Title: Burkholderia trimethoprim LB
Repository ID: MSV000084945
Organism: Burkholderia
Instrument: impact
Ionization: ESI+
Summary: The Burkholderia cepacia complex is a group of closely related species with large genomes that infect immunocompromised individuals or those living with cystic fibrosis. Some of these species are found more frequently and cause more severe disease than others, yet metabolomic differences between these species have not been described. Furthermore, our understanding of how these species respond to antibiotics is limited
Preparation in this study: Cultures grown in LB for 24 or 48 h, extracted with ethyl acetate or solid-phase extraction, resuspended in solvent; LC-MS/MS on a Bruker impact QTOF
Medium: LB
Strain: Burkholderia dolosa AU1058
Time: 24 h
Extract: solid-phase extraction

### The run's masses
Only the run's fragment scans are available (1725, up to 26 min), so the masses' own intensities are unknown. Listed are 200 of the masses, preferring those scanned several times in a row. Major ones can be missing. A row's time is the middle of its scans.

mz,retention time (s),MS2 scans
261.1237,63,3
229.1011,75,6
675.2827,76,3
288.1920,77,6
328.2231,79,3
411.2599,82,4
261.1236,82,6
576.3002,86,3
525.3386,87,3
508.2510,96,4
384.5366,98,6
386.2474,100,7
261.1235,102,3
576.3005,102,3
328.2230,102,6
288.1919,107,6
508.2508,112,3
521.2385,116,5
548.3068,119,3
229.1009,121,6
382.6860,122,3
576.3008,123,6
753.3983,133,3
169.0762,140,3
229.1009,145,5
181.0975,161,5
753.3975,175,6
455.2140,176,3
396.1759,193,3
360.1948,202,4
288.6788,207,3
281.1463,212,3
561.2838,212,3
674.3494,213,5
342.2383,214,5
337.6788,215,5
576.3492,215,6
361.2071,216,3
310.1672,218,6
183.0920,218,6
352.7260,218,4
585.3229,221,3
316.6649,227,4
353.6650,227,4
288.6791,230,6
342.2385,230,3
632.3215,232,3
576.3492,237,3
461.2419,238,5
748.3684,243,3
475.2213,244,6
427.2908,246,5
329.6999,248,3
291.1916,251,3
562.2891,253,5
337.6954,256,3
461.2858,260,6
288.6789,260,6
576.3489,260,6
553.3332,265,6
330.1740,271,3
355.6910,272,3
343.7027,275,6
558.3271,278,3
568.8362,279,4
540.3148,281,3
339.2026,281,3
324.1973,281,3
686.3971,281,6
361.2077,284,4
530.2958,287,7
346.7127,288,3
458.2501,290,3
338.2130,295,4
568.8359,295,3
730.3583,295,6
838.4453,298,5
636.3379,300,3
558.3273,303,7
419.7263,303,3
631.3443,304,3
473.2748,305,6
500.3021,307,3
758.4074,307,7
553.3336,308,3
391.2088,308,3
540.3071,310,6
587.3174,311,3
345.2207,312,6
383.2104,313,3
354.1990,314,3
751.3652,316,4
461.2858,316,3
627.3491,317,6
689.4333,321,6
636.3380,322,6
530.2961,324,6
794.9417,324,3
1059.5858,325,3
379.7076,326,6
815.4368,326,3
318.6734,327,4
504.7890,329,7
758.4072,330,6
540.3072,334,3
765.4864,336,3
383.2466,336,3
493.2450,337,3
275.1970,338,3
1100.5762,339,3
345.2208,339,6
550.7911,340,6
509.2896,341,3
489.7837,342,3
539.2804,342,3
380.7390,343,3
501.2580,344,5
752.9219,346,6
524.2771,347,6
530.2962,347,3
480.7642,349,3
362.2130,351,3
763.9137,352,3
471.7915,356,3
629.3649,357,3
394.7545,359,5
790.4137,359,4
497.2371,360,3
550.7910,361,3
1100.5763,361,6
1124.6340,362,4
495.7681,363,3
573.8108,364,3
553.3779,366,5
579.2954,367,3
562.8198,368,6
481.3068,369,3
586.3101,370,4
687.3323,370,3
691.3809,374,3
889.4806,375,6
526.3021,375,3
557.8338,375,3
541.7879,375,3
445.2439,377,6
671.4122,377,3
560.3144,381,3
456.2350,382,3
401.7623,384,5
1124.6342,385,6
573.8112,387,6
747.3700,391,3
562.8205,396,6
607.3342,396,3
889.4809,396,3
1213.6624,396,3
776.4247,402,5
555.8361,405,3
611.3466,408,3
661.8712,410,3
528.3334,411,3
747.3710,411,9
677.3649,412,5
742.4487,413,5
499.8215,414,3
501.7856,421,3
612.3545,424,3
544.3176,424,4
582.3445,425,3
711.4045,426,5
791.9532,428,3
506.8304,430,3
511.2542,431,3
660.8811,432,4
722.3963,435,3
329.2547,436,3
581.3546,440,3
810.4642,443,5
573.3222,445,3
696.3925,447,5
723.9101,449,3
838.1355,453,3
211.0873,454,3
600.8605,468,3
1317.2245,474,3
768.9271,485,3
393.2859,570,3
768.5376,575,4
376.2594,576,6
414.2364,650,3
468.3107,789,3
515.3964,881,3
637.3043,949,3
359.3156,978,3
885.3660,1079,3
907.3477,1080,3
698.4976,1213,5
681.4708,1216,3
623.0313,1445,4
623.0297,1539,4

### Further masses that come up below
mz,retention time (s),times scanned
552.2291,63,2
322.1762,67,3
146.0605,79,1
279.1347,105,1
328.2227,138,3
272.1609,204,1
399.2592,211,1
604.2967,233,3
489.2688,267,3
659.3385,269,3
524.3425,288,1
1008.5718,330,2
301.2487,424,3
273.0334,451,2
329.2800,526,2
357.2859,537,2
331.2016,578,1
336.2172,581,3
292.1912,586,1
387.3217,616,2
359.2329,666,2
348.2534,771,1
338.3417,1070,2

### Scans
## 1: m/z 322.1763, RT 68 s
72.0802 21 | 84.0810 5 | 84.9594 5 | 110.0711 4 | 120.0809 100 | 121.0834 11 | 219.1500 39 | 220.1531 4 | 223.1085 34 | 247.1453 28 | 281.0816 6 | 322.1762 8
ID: [M+H]+ of C16H23N3O4; probably Val-Phe-Gly, CC(C)C(N)C(=O)NC(Cc1ccccc1)C(=O)NCC(=O)O or a near isomer. Estimated probability 0.77. Likely class: Polypeptides.
Annotated peaks:
m/z 322.1762 C16H24N3O4+ (precursor)
m/z 247.1453 C14H19N2O2+ (loss of C2H5NO2)
m/z 223.1085 C11H15N2O3+ (loss of C5H9NO)
m/z 219.1500 C13H19N2O+
m/z 110.0711 C5H8N3+
m/z 84.0810 C5H10N+
m/z 72.0802 C4H10N+

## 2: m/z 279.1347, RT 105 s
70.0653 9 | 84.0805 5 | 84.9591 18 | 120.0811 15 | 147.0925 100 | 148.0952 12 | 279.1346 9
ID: [M+H]+ of C14H18N2O4, probably alpha-ribazole, Cc1cc2ncn(C3OC(CO)C(O)C3O)c2cc1C. Estimated probability 0.81. Likely class: Nucleoside and nucleotide analogues.
Structure candidates for C14H18N2O4 [M+H]+, most likely first:
alpha-ribazole, Cc1cc2ncn(C3OC(CO)C(O)C3O)c2cc1C 0.81
not listed 0.19
Annotated peaks:
m/z 279.1346 C14H19N2O4+ (precursor)
m/z 147.0925 C9H11N2+ (*n1cnc2cc(C)c(C)cc21)
m/z 84.0805 C5H10N+
m/z 70.0653 C4H8N+

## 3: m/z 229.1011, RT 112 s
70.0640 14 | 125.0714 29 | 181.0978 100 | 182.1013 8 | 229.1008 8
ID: Tentatively cyclo(methionylpropyl), CSCCC1NC(=O)C2CCCN2C1=O or a related isomer (C10H16N2O2S, [M+H]+). Estimated probability 0.60.
Annotated peaks:
m/z 229.1008 C10H17N2O2S+ (precursor)
m/z 181.0978 C9H13N2O2+ (loss of CH4S)
m/z 125.0714 C6H9N2O+

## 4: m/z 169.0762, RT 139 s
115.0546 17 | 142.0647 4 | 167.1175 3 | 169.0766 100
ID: [M+H]+ of C11H8N2; best candidate, uncertain: Norharman, c1ccc2c(c1)[nH]c1cnccc12. Estimated probability 0.55. Likely class: Indoles and derivatives.
Structure candidates for C11H8N2 [M+H]+, most likely first:
Norharman, c1ccc2c(c1)[nH]c1cnccc12 0.55
5-Carboline, c1ccc2c(c1)[nH]c1ccncc12 0.04
not listed 0.41
Annotated peaks:
m/z 169.0766 C11H9N2+ (precursor)
m/z 142.0647 C10H8N+ (loss of HCN)
m/z 115.0546 C9H7+ (loss of C2H2N2)

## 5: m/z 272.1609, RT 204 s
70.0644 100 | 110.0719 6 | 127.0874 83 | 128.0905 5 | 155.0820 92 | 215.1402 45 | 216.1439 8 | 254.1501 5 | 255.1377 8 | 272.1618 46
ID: Tentatively Gly-Pro-Val, CC(C)C(NC(=O)C1CCCN1C(=O)CN)C(=O)O or a related isomer (C12H21N3O4, [M+H]+). Estimated probability 0.67. Likely class: Polypeptides.
Annotated peaks:
m/z 272.1618 C12H22N3O4+ (precursor)
m/z 254.1501 C12H20N3O3+ (loss of H2O)
m/z 215.1402 C10H19N2O3+ (loss of C2H3NO)
m/z 155.0820 C7H11N2O2+
m/z 127.0874 C6H11N2O+
m/z 110.0719 C5H8N3+
m/z 70.0644 C4H8N+

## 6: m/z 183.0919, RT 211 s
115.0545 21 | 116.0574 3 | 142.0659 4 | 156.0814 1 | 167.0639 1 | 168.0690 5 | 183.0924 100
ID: C12H10N2, seen as [M+H]+; assigned to Harman, Cc1nccc2c1[nH]c1ccccc12. Estimated probability 0.93. Likely class: Harmala alkaloids.
Structure candidates for C12H10N2 [M+H]+, most likely first:
Harman, Cc1nccc2c1[nH]c1ccccc12 0.93
not listed 0.07
Annotated peaks:
m/z 183.0924 C12H11N2+ (precursor)
m/z 168.0690 C11H8N2+•
m/z 156.0814 C11H10N+ (loss of HCN)
m/z 142.0659 C10H8N+ (loss of C2H3N)
m/z 115.0545 C9H7+ (loss of C3H4N2)

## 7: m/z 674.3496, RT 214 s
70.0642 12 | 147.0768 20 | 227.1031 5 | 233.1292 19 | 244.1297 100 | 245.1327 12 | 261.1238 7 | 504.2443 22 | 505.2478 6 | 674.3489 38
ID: Tentatively CC(N)C(=O)NC(C(=O)N1CCCC1C(=O)NC(Cc1ccc(O)cc1)C(=O)N1CCCC1C(=O)NC(CCC(N)=O)C(=O)O)C(C)C or a related isomer (C32H47N7O9, [M+H]+). Estimated probability 0.51.
Annotated peaks:
m/z 674.3489 C32H48N7O9+ (precursor)
m/z 261.1238 C14H17N2O3+
m/z 244.1297 C10H18N3O4+
m/z 233.1292 C13H17N2O2+
m/z 227.1031 C10H15N2O4+
m/z 147.0768 C5H11N2O3+

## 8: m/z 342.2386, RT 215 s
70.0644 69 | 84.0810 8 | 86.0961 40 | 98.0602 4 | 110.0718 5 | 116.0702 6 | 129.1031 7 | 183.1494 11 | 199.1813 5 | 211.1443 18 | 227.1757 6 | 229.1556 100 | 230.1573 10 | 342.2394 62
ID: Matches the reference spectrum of diprotin A. Formula C17H31N3O4, ion [M+H]+, structure CCC(C)C(N)C(=O)N1CCCC1C(=O)NC(C(=O)O)C(C)CC. No standard was run, so an isomer is possible. Class: Carboxylic acids and derivatives.
Annotated peaks:
m/z 342.2394 C17H32N3O4+ (precursor)
m/z 211.1443 C11H19N2O2+
m/z 129.1031 C6H13N2O+
m/z 116.0702 C5H10NO2+
m/z 98.0602 C5H8NO+
m/z 86.0961 C5H12N+
m/z 84.0810 C5H10N+
m/z 70.0644 C4H8N+

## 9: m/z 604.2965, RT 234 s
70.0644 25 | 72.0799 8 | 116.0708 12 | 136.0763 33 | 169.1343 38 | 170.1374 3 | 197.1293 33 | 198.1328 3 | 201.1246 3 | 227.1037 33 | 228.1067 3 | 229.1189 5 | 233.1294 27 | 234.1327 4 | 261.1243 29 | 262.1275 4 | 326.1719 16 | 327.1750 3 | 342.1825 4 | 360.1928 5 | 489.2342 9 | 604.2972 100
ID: [M+H]+ of C29H41N5O9; probably beta-casochemotide-1, CC(C)C(NC(=O)C1CCCN1C(=O)C(N)Cc1ccc(O)cc1)C(=O)NC(CCC(=O)O)C(=O)N1CCCC1C(=O)O or a near isomer. Estimated probability 0.77. Likely class: Polypeptides.
Annotated peaks:
m/z 604.2972 C29H42N5O9+ (precursor)
m/z 489.2342 C24H33N4O7+
m/z 360.1928 C19H26N3O4+
m/z 342.1825 C19H24N3O3+
m/z 326.1719 C15H24N3O5+
m/z 261.1243 C14H17N2O3+
m/z 233.1294 C13H17N2O2+
m/z 229.1189 C10H17N2O4+
m/z 227.1037 C10H15N2O4+
m/z 201.1246 C9H17N2O3+
m/z 197.1293 C10H17N2O2+
m/z 169.1343 C9H17N2O+
m/z 136.0763 C8H10NO+
m/z 116.0708 C5H10NO2+
m/z 72.0799 C4H10N+
m/z 70.0644 C4H8N+

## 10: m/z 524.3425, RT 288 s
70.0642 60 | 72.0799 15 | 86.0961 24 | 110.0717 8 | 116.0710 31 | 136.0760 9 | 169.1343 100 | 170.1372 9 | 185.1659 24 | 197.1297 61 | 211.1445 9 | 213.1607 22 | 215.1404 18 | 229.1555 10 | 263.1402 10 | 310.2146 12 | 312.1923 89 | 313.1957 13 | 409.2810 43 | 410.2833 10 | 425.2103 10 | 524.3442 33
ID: Tentatively CC(C)CC(NC(=O)C(N)C(C)C)C(=O)N1CCCC1C(=O)NC(C(=O)N1CCCC1C(=O)O)C(C)C or a related isomer (C26H45N5O6, [M+H]+). Estimated probability 0.53. Likely class: Polypeptides.
Structure candidates for C26H45N5O6 [M+H]+, most likely first:
CC(C)CC(NC(=O)C(N)C(C)C)C(=O)N1CCCC1C(=O)NC(C(=O)N1CCCC1C(=O)O)C(C)C 0.35
CCC(C)C(NC(=O)C(N)C(C)C)C(=O)N1CCCC1C(=O)NC(C(=O)N1CCCC1C(=O)O)C(C)C (in silico) 0.03
not listed 0.62
Annotated peaks:
m/z 524.3442 C26H46N5O6+ (precursor)
m/z 409.2810 C21H37N4O4+
m/z 312.1923 C15H26N3O4+
m/z 263.1402 C14H19N2O3+
m/z 215.1404 C10H19N2O3+
m/z 213.1607 C11H21N2O2+
m/z 211.1445 C11H19N2O2+
m/z 197.1297 C10H17N2O2+
m/z 185.1659 C10H21N2O+
m/z 169.1343 C9H17N2O+
m/z 136.0760 C8H10NO+
m/z 116.0710 C5H10NO2+
m/z 110.0717 C5H8N3+
m/z 86.0961 C5H12N+
m/z 72.0799 C4H10N+

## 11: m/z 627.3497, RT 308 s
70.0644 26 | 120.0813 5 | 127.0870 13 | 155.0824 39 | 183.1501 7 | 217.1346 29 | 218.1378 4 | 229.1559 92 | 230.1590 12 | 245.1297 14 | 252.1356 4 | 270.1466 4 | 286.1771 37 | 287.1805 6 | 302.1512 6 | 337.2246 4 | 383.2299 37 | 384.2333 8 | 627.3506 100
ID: [M+H]+ of C32H46N6O7; probably Isoleucine, L-prolyl-phenylalanyl-prolylglycyl-prolyl-, CCC(C)C(NC(=O)C1CCCN1C(=O)CNC(=O)C1CCCN1C(=O)C(Cc1ccccc1)NC(=O)C1CCCN1)C(=O)O or a near isomer. Estimated probability 0.70. Likely class: Polypeptides.
Annotated peaks:
m/z 627.3506 C32H47N6O7+ (precursor)
m/z 383.2299 C18H31N4O5+
m/z 337.2246 C17H29N4O3+
m/z 302.1512 C16H20N3O3+
m/z 286.1771 C13H24N3O4+
m/z 252.1356 C12H18N3O3+
m/z 245.1297 C14H17N2O2+
m/z 217.1346 C13H17N2O+
m/z 155.0824 C7H11N2O2+
m/z 127.0870 C6H11N2O+
m/z 70.0644 C4H8N+

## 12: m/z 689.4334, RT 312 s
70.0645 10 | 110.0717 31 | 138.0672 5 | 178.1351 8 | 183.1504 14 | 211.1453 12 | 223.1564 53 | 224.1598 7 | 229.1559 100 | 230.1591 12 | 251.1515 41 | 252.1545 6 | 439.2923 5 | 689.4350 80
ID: Tentatively CC(C)CC(NC(=O)C1CCCN1C(=O)C(CC(C)C)NC(=O)C1CCCN1C(=O)C(CC(C)C)NC(=O)C(N)Cc1cnc[nH]1)C(=O)O or a related isomer (C34H56N8O7, [M+H]+). Estimated probability 0.51.
Structure candidates for C34H56N8O7 [M+H]+, most likely first:
CC(C)CC(NC(=O)C1CCCN1C(=O)C(CC(C)C)NC(=O)C1CCCN1C(=O)C(CC(C)C)NC(=O)C(N)Cc1cnc[nH]1)C(=O)O 0.31
CC(C)CC(N)C(=O)NC(Cc1cnc[nH]1)C(=O)NC(CC(C)C)C(=O)N1CCCC1C(=O)NC(CC(C)C)C(=O)N1CCCC1C(=O)O 0.04
not listed 0.65
Annotated peaks:
m/z 689.4350 C34H57N8O7+ (precursor)
m/z 251.1515 C12H19N4O2+
m/z 223.1564 C11H19N4O+
m/z 211.1453 C11H19N2O2+
m/z 138.0672 C6H8N3O+
m/z 110.0717 C5H8N3+
m/z 70.0645 C4H8N+

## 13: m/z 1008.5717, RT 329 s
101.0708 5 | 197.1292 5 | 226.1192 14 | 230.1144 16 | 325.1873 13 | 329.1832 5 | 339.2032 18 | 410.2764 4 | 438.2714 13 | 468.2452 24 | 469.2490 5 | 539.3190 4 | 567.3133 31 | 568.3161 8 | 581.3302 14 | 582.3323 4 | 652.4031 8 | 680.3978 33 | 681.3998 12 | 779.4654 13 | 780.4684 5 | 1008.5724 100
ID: Tentatively CCC(C)C(NC(=O)C(CCC(=O)O)NC(=O)C(CC(C)C)NC(=O)C(CCC(N)=O)NC(=O)C1CCCN1C(=O)C(N)C(C)C)C(=O)NC(C(=O)N1CCCC1C(=O)NC(CC(N)=O)C(=O)O)C(C)C or a related isomer (C46H77N11O14, [M+H]+). Estimated probability 0.51.
Structure candidates for C46H77N11O14 [M+H]+, most likely first:
CCC(C)C(NC(=O)C(CCC(=O)O)NC(=O)C(CC(C)C)NC(=O)C(CCC(N)=O)NC(=O)C1CCCN1C(=O)C(N)C(C)C)C(=O)NC(C(=O)N1CCCC1C(=O)NC(CC(N)=O)C(=O)O)C(C)C 0.26
not listed 0.74
Annotated peaks:
m/z 1008.5724 C46H78N11O14+ (precursor)
m/z 226.1192 C10H16N3O3+
m/z 197.1292 C10H17N2O2+
m/z 101.0708 C4H9N2O+

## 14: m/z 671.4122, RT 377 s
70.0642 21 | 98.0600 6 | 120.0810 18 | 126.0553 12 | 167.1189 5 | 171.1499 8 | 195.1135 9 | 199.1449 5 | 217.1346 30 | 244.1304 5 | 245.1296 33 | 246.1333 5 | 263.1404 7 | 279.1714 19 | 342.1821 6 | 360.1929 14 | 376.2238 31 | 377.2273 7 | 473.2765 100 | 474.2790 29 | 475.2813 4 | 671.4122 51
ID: Tentatively CC(C)CC(NC(=O)C(Cc1ccccc1)NC(=O)C1CCCN1C(=O)C1CCCN1C(=O)C(NC(=O)C(N)C(C)C)C(C)C)C(=O)O or a related isomer (C35H54N6O7, [M+H]+). Estimated probability 0.57. Likely class: Polypeptides.
Annotated peaks:
m/z 671.4122 C35H55N6O7+ (precursor)
m/z 473.2765 C25H37N4O5+
m/z 376.2238 C20H30N3O4+
m/z 360.1929 C19H26N3O4+
m/z 342.1821 C19H24N3O3+
m/z 279.1714 C15H23N2O3+
m/z 263.1404 C14H19N2O3+
m/z 245.1296 C14H17N2O2+
m/z 244.1304 C10H18N3O4+
m/z 217.1346 C13H17N2O+
m/z 199.1449 C10H19N2O2+
m/z 195.1135 C10H15N2O2+
m/z 171.1499 C9H19N2O+
m/z 167.1189 C9H15N2O+
m/z 126.0553 C6H8NO2+
m/z 98.0600 C5H8NO+

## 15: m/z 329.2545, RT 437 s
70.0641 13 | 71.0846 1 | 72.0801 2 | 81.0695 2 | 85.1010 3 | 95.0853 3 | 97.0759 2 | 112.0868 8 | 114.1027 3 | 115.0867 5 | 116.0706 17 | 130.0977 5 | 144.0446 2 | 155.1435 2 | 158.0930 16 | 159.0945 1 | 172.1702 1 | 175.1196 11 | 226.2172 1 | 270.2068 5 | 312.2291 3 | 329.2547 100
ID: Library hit: C10:0 N-Acyl Arginine; C16H32N4O3; [M+H]+; CCCCCCCCCC(=O)NC(CCCN=C(N)N)C(=O)O.
Annotated peaks:
m/z 329.2547 C16H33N4O3+ (precursor)
m/z 312.2291 C16H30N3O3+ (loss of NH3)
m/z 270.2068 C15H28NO3+ (*CCCC(NC(=O)CCCCCCCCC)C(=O)O)
m/z 226.2172 C14H28NO+
m/z 175.1196 C6H15N4O2+ (*NC(CCCN=C(N)N)C(=O)O)
m/z 172.1702 C10H22NO+ (*NC(=O)CCCCCCCCC)
m/z 158.0930 C6H12N3O2+ (*C(CCCN=C(N)N)C(=O)O)
m/z 155.1435 C10H19O+ (*C(=O)CCCCCCCCC)
m/z 130.0977 C5H12N3O+
m/z 116.0706 C5H10NO2+
m/z 115.0867 C5H11N2O+
m/z 114.1027 C5H12N3+
m/z 112.0868 C5H10N3+
m/z 97.0759 C5H9N2+
m/z 95.0853 C7H11+
m/z 85.1010 C6H13+ (*CCCCCC)
m/z 81.0695 C6H9+
m/z 72.0801 C4H10N+

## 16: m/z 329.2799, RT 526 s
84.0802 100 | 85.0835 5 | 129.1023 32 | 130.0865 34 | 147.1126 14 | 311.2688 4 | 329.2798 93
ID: Tentatively Lauroyl Lysine, CCCCCCCCCCCC(=O)NCCCCC(N)C(=O)O or a related isomer (C18H36N2O3, [M+H]+). Estimated probability 0.63. Likely class: Carboxylic acids and derivatives.
Annotated peaks:
m/z 329.2798 C18H37N2O3+ (precursor)
m/z 311.2688 C18H35N2O2+ (loss of H2O)
m/z 147.1126 C6H15N2O2+
m/z 130.0865 C6H12NO2+
m/z 129.1023 C6H13N2O+
m/z 84.0802 C5H10N+

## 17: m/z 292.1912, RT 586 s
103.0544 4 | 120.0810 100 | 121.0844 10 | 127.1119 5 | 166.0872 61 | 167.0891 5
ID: Phe-C8:0, C17H25NO3, [M+H]+, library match (level 2). SMILES C(CCCC)CCC(=O)NC(Cc1ccccc1)C(=O)O.
Annotated peaks:
m/z 166.0872 C9H12NO2+ (*NC(Cc1ccccc1)C(=O)O)
m/z 127.1119 C8H15O+ (*C(=O)CCCCCCC)
m/z 103.0544 C8H7+

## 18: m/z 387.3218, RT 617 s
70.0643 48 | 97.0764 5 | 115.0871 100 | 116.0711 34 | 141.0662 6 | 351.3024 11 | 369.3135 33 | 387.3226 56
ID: Tentatively 3-hydroxyhexadecanoyl ornithine, CCCCCCCCCCCCCC(O)CC(=O)NC(CCCN)C(=O)O or a related isomer (C21H42N2O4, [M+H]+). Estimated probability 0.56. Likely class: Carboxylic acids and derivatives.
Annotated peaks:
m/z 387.3226 C21H43N2O4+ (precursor)
m/z 369.3135 C21H41N2O3+ (loss of H2O)
m/z 351.3024 C21H39N2O2+ (loss of 2 H2O)
m/z 141.0662 C6H9N2O2+
m/z 116.0711 C5H10NO2+
m/z 115.0871 C5H11N2O+
m/z 97.0764 C5H9N2+
m/z 70.0643 C4H8N+

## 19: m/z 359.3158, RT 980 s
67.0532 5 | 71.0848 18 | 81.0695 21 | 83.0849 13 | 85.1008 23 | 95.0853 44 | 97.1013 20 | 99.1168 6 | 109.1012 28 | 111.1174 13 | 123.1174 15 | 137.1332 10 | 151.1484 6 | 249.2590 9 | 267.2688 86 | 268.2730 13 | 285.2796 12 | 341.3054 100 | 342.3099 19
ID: Tentative: MG 18:0 (C21H42O4, [M+H]+). (monoacylglycerol).
Annotated peaks:
m/z 341.3054 C21H41O3+ (loss of H2O)
m/z 285.2796 C18H37O2+ (loss of C3H6O2)
m/z 267.2688 C18H35O+ (loss of C3H8O3)
m/z 249.2590 C18H33+
m/z 151.1484 C11H19+
m/z 137.1332 C10H17+
m/z 123.1174 C9H15+
m/z 111.1174 C8H15+
m/z 109.1012 C8H13+
m/z 99.1168 C7H15+
m/z 97.1013 C7H13+
m/z 95.0853 C7H11+
m/z 85.1008 C6H13+
m/z 83.0849 C6H11+
m/z 81.0695 C6H9+
m/z 71.0848 C5H11+

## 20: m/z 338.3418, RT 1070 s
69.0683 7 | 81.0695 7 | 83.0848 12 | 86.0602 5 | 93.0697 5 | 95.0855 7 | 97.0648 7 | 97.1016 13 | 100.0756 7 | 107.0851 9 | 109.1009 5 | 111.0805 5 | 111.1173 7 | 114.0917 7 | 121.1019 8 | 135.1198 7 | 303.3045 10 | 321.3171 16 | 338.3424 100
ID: [M+H]+ of FA 22:1 amide, C22H43NO. Estimated probability 0.94.
Annotated peaks:
m/z 338.3424 C22H44NO+ (precursor)
m/z 321.3171 C22H41O+ (loss of NH3)
m/z 303.3045 C22H39+ (loss of H2O + NH3)
m/z 121.1019 C9H13+
m/z 114.0917 C6H12NO+
m/z 111.1173 C8H15+
m/z 111.0805 C7H11O+
m/z 109.1009 C8H13+
m/z 107.0851 C8H11+
m/z 100.0756 C5H10NO+
m/z 97.1016 C7H13+
m/z 97.0648 C6H9O+
m/z 95.0855 C7H11+
m/z 93.0697 C7H9+
m/z 86.0602 C4H8NO+
m/z 83.0848 C6H11+
m/z 81.0695 C6H9+

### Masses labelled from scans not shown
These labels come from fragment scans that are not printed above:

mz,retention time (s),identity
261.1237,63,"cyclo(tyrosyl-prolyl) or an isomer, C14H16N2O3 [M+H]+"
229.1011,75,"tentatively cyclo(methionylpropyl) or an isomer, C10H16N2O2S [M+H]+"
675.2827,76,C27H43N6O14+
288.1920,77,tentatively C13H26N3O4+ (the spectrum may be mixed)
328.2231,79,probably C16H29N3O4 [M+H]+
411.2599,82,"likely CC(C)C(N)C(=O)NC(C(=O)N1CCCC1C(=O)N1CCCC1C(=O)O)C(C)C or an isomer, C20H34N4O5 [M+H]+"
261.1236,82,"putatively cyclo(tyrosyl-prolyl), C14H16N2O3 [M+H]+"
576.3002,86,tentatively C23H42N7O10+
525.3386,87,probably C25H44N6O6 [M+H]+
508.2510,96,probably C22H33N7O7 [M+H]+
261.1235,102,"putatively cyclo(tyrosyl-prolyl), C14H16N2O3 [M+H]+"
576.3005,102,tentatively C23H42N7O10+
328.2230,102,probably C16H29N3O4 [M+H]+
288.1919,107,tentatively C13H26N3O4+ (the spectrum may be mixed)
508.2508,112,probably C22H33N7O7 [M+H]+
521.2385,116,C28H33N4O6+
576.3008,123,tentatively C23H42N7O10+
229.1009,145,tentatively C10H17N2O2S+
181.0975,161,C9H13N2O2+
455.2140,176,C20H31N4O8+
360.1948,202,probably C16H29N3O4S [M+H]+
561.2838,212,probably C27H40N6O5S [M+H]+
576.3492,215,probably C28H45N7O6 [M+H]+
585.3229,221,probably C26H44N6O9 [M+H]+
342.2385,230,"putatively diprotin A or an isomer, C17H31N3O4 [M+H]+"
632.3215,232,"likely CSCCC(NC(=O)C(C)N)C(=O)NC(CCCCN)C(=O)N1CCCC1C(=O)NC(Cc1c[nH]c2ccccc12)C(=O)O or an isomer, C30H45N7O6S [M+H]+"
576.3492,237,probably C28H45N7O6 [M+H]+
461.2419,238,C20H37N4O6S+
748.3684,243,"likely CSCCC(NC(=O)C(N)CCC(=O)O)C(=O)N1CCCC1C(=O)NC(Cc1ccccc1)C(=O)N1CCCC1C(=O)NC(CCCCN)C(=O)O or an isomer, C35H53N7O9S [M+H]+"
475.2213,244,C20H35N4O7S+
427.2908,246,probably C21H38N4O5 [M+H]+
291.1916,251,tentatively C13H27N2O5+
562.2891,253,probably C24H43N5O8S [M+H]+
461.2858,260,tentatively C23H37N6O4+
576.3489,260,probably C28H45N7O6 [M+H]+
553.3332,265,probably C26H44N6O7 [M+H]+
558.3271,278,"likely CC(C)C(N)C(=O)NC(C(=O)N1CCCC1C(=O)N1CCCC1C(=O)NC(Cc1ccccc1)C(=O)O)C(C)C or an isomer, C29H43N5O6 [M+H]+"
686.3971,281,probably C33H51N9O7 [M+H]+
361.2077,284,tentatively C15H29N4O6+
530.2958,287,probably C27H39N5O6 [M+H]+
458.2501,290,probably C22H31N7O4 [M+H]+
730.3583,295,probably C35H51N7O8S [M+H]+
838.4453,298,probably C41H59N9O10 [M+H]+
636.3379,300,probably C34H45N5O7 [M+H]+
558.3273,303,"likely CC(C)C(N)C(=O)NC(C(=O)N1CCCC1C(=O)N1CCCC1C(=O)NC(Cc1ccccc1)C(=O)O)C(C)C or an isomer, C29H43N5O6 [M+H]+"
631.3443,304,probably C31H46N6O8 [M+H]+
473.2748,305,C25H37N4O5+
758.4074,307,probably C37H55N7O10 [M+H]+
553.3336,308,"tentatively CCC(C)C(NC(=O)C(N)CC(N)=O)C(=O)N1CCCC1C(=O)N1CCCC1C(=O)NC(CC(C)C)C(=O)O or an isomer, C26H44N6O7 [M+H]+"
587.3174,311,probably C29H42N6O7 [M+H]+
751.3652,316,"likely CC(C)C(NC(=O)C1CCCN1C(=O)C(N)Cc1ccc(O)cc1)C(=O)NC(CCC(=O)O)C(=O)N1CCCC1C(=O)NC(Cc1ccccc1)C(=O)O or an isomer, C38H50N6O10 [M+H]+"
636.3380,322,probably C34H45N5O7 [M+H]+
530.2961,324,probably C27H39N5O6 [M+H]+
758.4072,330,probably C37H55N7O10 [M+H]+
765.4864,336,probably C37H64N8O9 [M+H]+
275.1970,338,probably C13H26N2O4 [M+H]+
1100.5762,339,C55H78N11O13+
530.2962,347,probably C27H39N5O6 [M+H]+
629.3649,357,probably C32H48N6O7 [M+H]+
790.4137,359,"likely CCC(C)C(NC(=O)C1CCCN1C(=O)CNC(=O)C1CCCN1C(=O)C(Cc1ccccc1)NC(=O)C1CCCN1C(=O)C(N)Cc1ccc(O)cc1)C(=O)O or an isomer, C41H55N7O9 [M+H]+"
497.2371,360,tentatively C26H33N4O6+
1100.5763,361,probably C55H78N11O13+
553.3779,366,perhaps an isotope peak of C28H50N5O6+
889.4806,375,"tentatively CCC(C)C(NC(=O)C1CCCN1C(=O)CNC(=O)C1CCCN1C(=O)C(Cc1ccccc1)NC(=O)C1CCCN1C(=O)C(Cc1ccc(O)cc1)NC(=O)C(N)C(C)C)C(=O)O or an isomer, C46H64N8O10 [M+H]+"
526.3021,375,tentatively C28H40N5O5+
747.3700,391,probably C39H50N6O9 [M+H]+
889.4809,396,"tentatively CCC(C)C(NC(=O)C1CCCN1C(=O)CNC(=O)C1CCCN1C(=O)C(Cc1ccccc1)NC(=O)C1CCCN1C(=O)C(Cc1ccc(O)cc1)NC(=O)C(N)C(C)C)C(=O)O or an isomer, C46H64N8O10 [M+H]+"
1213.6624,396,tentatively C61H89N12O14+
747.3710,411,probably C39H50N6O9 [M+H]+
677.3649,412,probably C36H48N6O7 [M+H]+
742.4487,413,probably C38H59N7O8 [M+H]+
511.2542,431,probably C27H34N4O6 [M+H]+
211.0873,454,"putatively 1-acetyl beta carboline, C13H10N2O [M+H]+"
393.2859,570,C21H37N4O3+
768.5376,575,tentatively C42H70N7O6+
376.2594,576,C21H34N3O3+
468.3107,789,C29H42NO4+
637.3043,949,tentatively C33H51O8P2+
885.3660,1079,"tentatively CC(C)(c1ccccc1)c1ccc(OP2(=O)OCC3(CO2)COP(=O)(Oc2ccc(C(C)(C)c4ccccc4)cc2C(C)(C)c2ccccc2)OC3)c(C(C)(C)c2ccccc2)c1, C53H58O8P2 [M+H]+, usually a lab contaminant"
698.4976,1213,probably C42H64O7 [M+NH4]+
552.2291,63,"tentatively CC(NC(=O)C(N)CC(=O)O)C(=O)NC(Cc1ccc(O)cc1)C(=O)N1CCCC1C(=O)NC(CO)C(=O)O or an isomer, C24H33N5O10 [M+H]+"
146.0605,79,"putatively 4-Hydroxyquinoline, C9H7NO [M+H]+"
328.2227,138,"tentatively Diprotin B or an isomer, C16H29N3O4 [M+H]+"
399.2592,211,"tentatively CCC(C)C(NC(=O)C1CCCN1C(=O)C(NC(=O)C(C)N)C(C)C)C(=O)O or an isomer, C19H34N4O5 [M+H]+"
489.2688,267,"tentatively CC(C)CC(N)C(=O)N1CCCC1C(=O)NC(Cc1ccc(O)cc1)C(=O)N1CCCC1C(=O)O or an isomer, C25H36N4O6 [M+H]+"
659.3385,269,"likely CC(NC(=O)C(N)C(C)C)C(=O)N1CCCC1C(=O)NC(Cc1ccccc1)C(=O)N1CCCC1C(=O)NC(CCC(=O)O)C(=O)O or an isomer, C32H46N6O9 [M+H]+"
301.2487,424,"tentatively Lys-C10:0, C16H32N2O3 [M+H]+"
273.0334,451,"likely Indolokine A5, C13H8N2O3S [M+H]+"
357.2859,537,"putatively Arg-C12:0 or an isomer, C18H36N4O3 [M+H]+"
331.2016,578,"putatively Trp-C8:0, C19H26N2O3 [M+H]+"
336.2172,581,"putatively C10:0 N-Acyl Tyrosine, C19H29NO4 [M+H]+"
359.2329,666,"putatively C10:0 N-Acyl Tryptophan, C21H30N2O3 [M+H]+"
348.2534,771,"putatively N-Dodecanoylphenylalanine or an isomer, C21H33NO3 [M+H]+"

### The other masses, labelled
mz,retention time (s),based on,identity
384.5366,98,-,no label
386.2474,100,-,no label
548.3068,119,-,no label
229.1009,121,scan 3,"tentatively cyclo(methionylpropyl) or an isomer, C10H16N2O2S [M+H]+"
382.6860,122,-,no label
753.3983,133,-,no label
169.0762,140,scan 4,"tentatively Norharman, C11H8N2 [M+H]+"
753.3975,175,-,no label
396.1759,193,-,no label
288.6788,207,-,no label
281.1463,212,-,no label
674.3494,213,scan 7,"tentatively CC(N)C(=O)NC(C(=O)N1CCCC1C(=O)NC(Cc1ccc(O)cc1)C(=O)N1CCCC1C(=O)NC(CCC(N)=O)C(=O)O)C(C)C or an isomer, C32H47N7O9 [M+H]+"
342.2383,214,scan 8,"putatively diprotin A or an isomer, C17H31N3O4 [M+H]+"
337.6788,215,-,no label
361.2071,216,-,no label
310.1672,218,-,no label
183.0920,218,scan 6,"Harman, C12H10N2 [M+H]+"
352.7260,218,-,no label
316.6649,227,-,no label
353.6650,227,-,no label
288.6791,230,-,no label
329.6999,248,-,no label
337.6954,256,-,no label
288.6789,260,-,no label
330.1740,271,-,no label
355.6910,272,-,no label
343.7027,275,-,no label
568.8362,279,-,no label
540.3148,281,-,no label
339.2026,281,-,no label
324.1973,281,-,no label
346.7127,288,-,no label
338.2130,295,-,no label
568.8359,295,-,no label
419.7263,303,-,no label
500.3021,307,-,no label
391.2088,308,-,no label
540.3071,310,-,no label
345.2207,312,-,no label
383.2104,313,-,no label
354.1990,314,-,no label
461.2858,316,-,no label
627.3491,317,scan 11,"likely Isoleucine, L-prolyl-phenylalanyl-prolylglycyl-prolyl- or an isomer, C32H46N6O7 [M+H]+"
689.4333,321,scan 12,"tentatively CC(C)CC(NC(=O)C1CCCN1C(=O)C(CC(C)C)NC(=O)C1CCCN1C(=O)C(CC(C)C)NC(=O)C(N)Cc1cnc[nH]1)C(=O)O or an isomer, C34H56N8O7 [M+H]+"
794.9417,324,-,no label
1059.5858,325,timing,probably [2M+H]+ of the molecule that gives 530.2961 (C27H39N5O6)
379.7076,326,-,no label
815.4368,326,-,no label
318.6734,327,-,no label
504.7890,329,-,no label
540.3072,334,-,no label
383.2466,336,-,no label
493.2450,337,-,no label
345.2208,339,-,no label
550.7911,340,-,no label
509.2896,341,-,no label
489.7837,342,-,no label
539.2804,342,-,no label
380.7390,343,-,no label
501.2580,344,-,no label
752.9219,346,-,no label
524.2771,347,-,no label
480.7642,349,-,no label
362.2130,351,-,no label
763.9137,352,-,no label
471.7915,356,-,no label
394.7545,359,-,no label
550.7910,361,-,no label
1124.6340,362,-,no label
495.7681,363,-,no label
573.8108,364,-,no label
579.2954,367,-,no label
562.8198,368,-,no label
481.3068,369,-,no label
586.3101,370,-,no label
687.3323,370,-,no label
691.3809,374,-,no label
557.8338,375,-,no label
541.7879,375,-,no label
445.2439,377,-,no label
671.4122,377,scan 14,"tentatively CC(C)CC(NC(=O)C(Cc1ccccc1)NC(=O)C1CCCN1C(=O)C1CCCN1C(=O)C(NC(=O)C(N)C(C)C)C(C)C)C(=O)O or an isomer, C35H54N6O7 [M+H]+"
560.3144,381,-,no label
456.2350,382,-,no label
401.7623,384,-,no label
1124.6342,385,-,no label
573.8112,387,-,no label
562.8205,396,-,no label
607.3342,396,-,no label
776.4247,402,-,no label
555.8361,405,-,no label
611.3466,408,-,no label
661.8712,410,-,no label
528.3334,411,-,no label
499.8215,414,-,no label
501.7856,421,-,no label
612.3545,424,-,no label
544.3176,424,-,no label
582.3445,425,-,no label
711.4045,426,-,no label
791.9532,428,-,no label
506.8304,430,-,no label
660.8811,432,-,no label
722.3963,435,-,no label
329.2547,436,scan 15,"putatively C10:0 N-Acyl Arginine, C16H32N4O3 [M+H]+"
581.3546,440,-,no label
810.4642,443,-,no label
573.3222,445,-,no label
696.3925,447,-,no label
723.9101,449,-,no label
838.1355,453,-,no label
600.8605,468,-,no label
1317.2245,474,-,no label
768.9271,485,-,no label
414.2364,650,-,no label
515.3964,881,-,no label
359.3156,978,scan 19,"tentatively MG 18:0 or an isomer, C21H42O4 [M+H]+"
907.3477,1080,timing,"probably [M+Na]+ of the molecule that gives 885.3660 (C53H58O8P2), usually a lab contaminant"
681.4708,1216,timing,probably [M+H]+ of the molecule that gives 698.4976 (C42H64O7)
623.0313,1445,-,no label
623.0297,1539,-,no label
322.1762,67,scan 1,"likely Val-Phe-Gly or an isomer, C16H23N3O4 [M+H]+"
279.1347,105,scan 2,"likely alpha-ribazole, C14H18N2O4 [M+H]+"
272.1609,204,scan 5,"tentatively Gly-Pro-Val or an isomer, C12H21N3O4 [M+H]+"
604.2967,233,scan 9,"likely beta-casochemotide-1 or an isomer, C29H41N5O9 [M+H]+"
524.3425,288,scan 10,"tentatively CC(C)CC(NC(=O)C(N)C(C)C)C(=O)N1CCCC1C(=O)NC(C(=O)N1CCCC1C(=O)O)C(C)C or an isomer, C26H45N5O6 [M+H]+"
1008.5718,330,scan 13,"tentatively CCC(C)C(NC(=O)C(CCC(=O)O)NC(=O)C(CC(C)C)NC(=O)C(CCC(N)=O)NC(=O)C1CCCN1C(=O)C(N)C(C)C)C(=O)NC(C(=O)N1CCCC1C(=O)NC(CC(N)=O)C(=O)O)C(C)C or an isomer, C46H77N11O14 [M+H]+"
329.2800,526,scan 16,"tentatively Lauroyl Lysine or an isomer, C18H36N2O3 [M+H]+"
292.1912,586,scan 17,"putatively Phe-C8:0, C17H25NO3 [M+H]+"
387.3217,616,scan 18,"tentatively 3-hydroxyhexadecanoyl ornithine or an isomer, C21H42N2O4 [M+H]+"
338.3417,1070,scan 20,"FA 22:1 amide, C22H43NO [M+H]+, usually a lab contaminant"

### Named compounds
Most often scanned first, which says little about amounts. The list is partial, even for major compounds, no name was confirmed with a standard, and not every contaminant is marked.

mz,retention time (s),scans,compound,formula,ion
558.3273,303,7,likely CC(C)C(N)C(=O)NC(C(=O)N1CCCC1C(=O)N1CCCC1C(=O)NC(Cc1ccccc1)C(=O)O)C(C)C or an isomer,C29H43N5O6,[M+H]+
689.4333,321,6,tentatively CC(C)CC(NC(=O)C1CCCN1C(=O)C(CC(C)C)NC(=O)C1CCCN1C(=O)C(CC(C)C)NC(=O)C(N)Cc1cnc[nH]1)C(=O)O or an isomer,C34H56N8O7,[M+H]+
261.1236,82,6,putatively cyclo(tyrosyl-prolyl),C14H16N2O3,[M+H]+
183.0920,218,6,Harman,C12H10N2,[M+H]+
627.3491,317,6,"likely Isoleucine, L-prolyl-phenylalanyl-prolylglycyl-prolyl- or an isomer",C32H46N6O7,[M+H]+
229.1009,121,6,tentatively cyclo(methionylpropyl) or an isomer,C10H16N2O2S,[M+H]+
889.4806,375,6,tentatively CCC(C)C(NC(=O)C1CCCN1C(=O)CNC(=O)C1CCCN1C(=O)C(Cc1ccccc1)NC(=O)C1CCCN1C(=O)C(Cc1ccc(O)cc1)NC(=O)C(N)C(C)C)C(=O)O or an isomer,C46H64N8O10,[M+H]+
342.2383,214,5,putatively diprotin A or an isomer,C17H31N3O4,[M+H]+
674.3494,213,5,tentatively CC(N)C(=O)NC(C(=O)N1CCCC1C(=O)NC(Cc1ccc(O)cc1)C(=O)N1CCCC1C(=O)NC(CCC(N)=O)C(=O)O)C(C)C or an isomer,C32H47N7O9,[M+H]+
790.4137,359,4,likely CCC(C)C(NC(=O)C1CCCN1C(=O)CNC(=O)C1CCCN1C(=O)C(Cc1ccccc1)NC(=O)C1CCCN1C(=O)C(N)Cc1ccc(O)cc1)C(=O)O or an isomer,C41H55N7O9,[M+H]+
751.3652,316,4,likely CC(C)C(NC(=O)C1CCCN1C(=O)C(N)Cc1ccc(O)cc1)C(=O)NC(CCC(=O)O)C(=O)N1CCCC1C(=O)NC(Cc1ccccc1)C(=O)O or an isomer,C38H50N6O10,[M+H]+
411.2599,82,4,likely CC(C)C(N)C(=O)NC(C(=O)N1CCCC1C(=O)N1CCCC1C(=O)O)C(C)C or an isomer,C20H34N4O5,[M+H]+
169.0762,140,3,tentatively Norharman,C11H8N2,[M+H]+
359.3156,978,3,tentatively MG 18:0 or an isomer,C21H42O4,[M+H]+
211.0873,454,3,putatively 1-acetyl beta carboline,C13H10N2O,[M+H]+
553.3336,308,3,tentatively CCC(C)C(NC(=O)C(N)CC(N)=O)C(=O)N1CCCC1C(=O)N1CCCC1C(=O)NC(CC(C)C)C(=O)O or an isomer,C26H44N6O7,[M+H]+
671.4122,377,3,tentatively CC(C)CC(NC(=O)C(Cc1ccccc1)NC(=O)C1CCCN1C(=O)C1CCCN1C(=O)C(NC(=O)C(N)C(C)C)C(C)C)C(=O)O or an isomer,C35H54N6O7,[M+H]+
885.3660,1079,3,"tentatively CC(C)(c1ccccc1)c1ccc(OP2(=O)OCC3(CO2)COP(=O)(Oc2ccc(C(C)(C)c4ccccc4)cc2C(C)(C)c2ccccc2)OC3)c(C(C)(C)c2ccccc2)c1, usually a lab contaminant",C53H58O8P2,[M+H]+
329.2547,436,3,putatively C10:0 N-Acyl Arginine,C16H32N4O3,[M+H]+
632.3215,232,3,likely CSCCC(NC(=O)C(C)N)C(=O)NC(CCCCN)C(=O)N1CCCC1C(=O)NC(Cc1c[nH]c2ccccc12)C(=O)O or an isomer,C30H45N7O6S,[M+H]+
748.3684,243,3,likely CSCCC(NC(=O)C(N)CCC(=O)O)C(=O)N1CCCC1C(=O)NC(Cc1ccccc1)C(=O)N1CCCC1C(=O)NC(CCCCN)C(=O)O or an isomer,C35H53N7O9S,[M+H]+
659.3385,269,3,likely CC(NC(=O)C(N)C(C)C)C(=O)N1CCCC1C(=O)NC(Cc1ccccc1)C(=O)N1CCCC1C(=O)NC(CCC(=O)O)C(=O)O or an isomer,C32H46N6O9,[M+H]+
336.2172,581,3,putatively C10:0 N-Acyl Tyrosine,C19H29NO4,[M+H]+
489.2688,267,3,tentatively CC(C)CC(N)C(=O)N1CCCC1C(=O)NC(Cc1ccc(O)cc1)C(=O)N1CCCC1C(=O)O or an isomer,C25H36N4O6,[M+H]+
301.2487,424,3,tentatively Lys-C10:0,C16H32N2O3,[M+H]+
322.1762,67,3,likely Val-Phe-Gly or an isomer,C16H23N3O4,[M+H]+
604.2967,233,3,likely beta-casochemotide-1 or an isomer,C29H41N5O9,[M+H]+
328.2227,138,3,tentatively Diprotin B or an isomer,C16H29N3O4,[M+H]+
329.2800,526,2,tentatively Lauroyl Lysine or an isomer,C18H36N2O3,[M+H]+
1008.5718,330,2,tentatively CCC(C)C(NC(=O)C(CCC(=O)O)NC(=O)C(CC(C)C)NC(=O)C(CCC(N)=O)NC(=O)C1CCCN1C(=O)C(N)C(C)C)C(=O)NC(C(=O)N1CCCC1C(=O)NC(CC(N)=O)C(=O)O)C(C)C or an isomer,C46H77N11O14,[M+H]+
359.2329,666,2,putatively C10:0 N-Acyl Tryptophan,C21H30N2O3,[M+H]+
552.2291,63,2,tentatively CC(NC(=O)C(N)CC(=O)O)C(=O)NC(Cc1ccc(O)cc1)C(=O)N1CCCC1C(=O)NC(CO)C(=O)O or an isomer,C24H33N5O10,[M+H]+
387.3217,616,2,tentatively 3-hydroxyhexadecanoyl ornithine or an isomer,C21H42N2O4,[M+H]+
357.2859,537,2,putatively Arg-C12:0 or an isomer,C18H36N4O3,[M+H]+
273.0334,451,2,likely Indolokine A5,C13H8N2O3S,[M+H]+
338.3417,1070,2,"FA 22:1 amide, usually a lab contaminant",C22H43NO,[M+H]+
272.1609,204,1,tentatively Gly-Pro-Val or an isomer,C12H21N3O4,[M+H]+
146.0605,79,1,putatively 4-Hydroxyquinoline,C9H7NO,[M+H]+
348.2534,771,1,putatively N-Dodecanoylphenylalanine or an isomer,C21H33NO3,[M+H]+
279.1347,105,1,likely alpha-ribazole,C14H18N2O4,[M+H]+
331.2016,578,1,putatively Trp-C8:0,C19H26N2O3,[M+H]+
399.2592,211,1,tentatively CCC(C)C(NC(=O)C1CCCN1C(=O)C(NC(=O)C(C)N)C(C)C)C(=O)O or an isomer,C19H34N4O5,[M+H]+
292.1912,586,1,putatively Phe-C8:0,C17H25NO3,[M+H]+
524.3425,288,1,tentatively CC(C)CC(NC(=O)C(N)C(C)C)C(=O)N1CCCC1C(=O)NC(C(=O)N1CCCC1C(=O)O)C(C)C or an isomer,C26H45N5O6,[M+H]+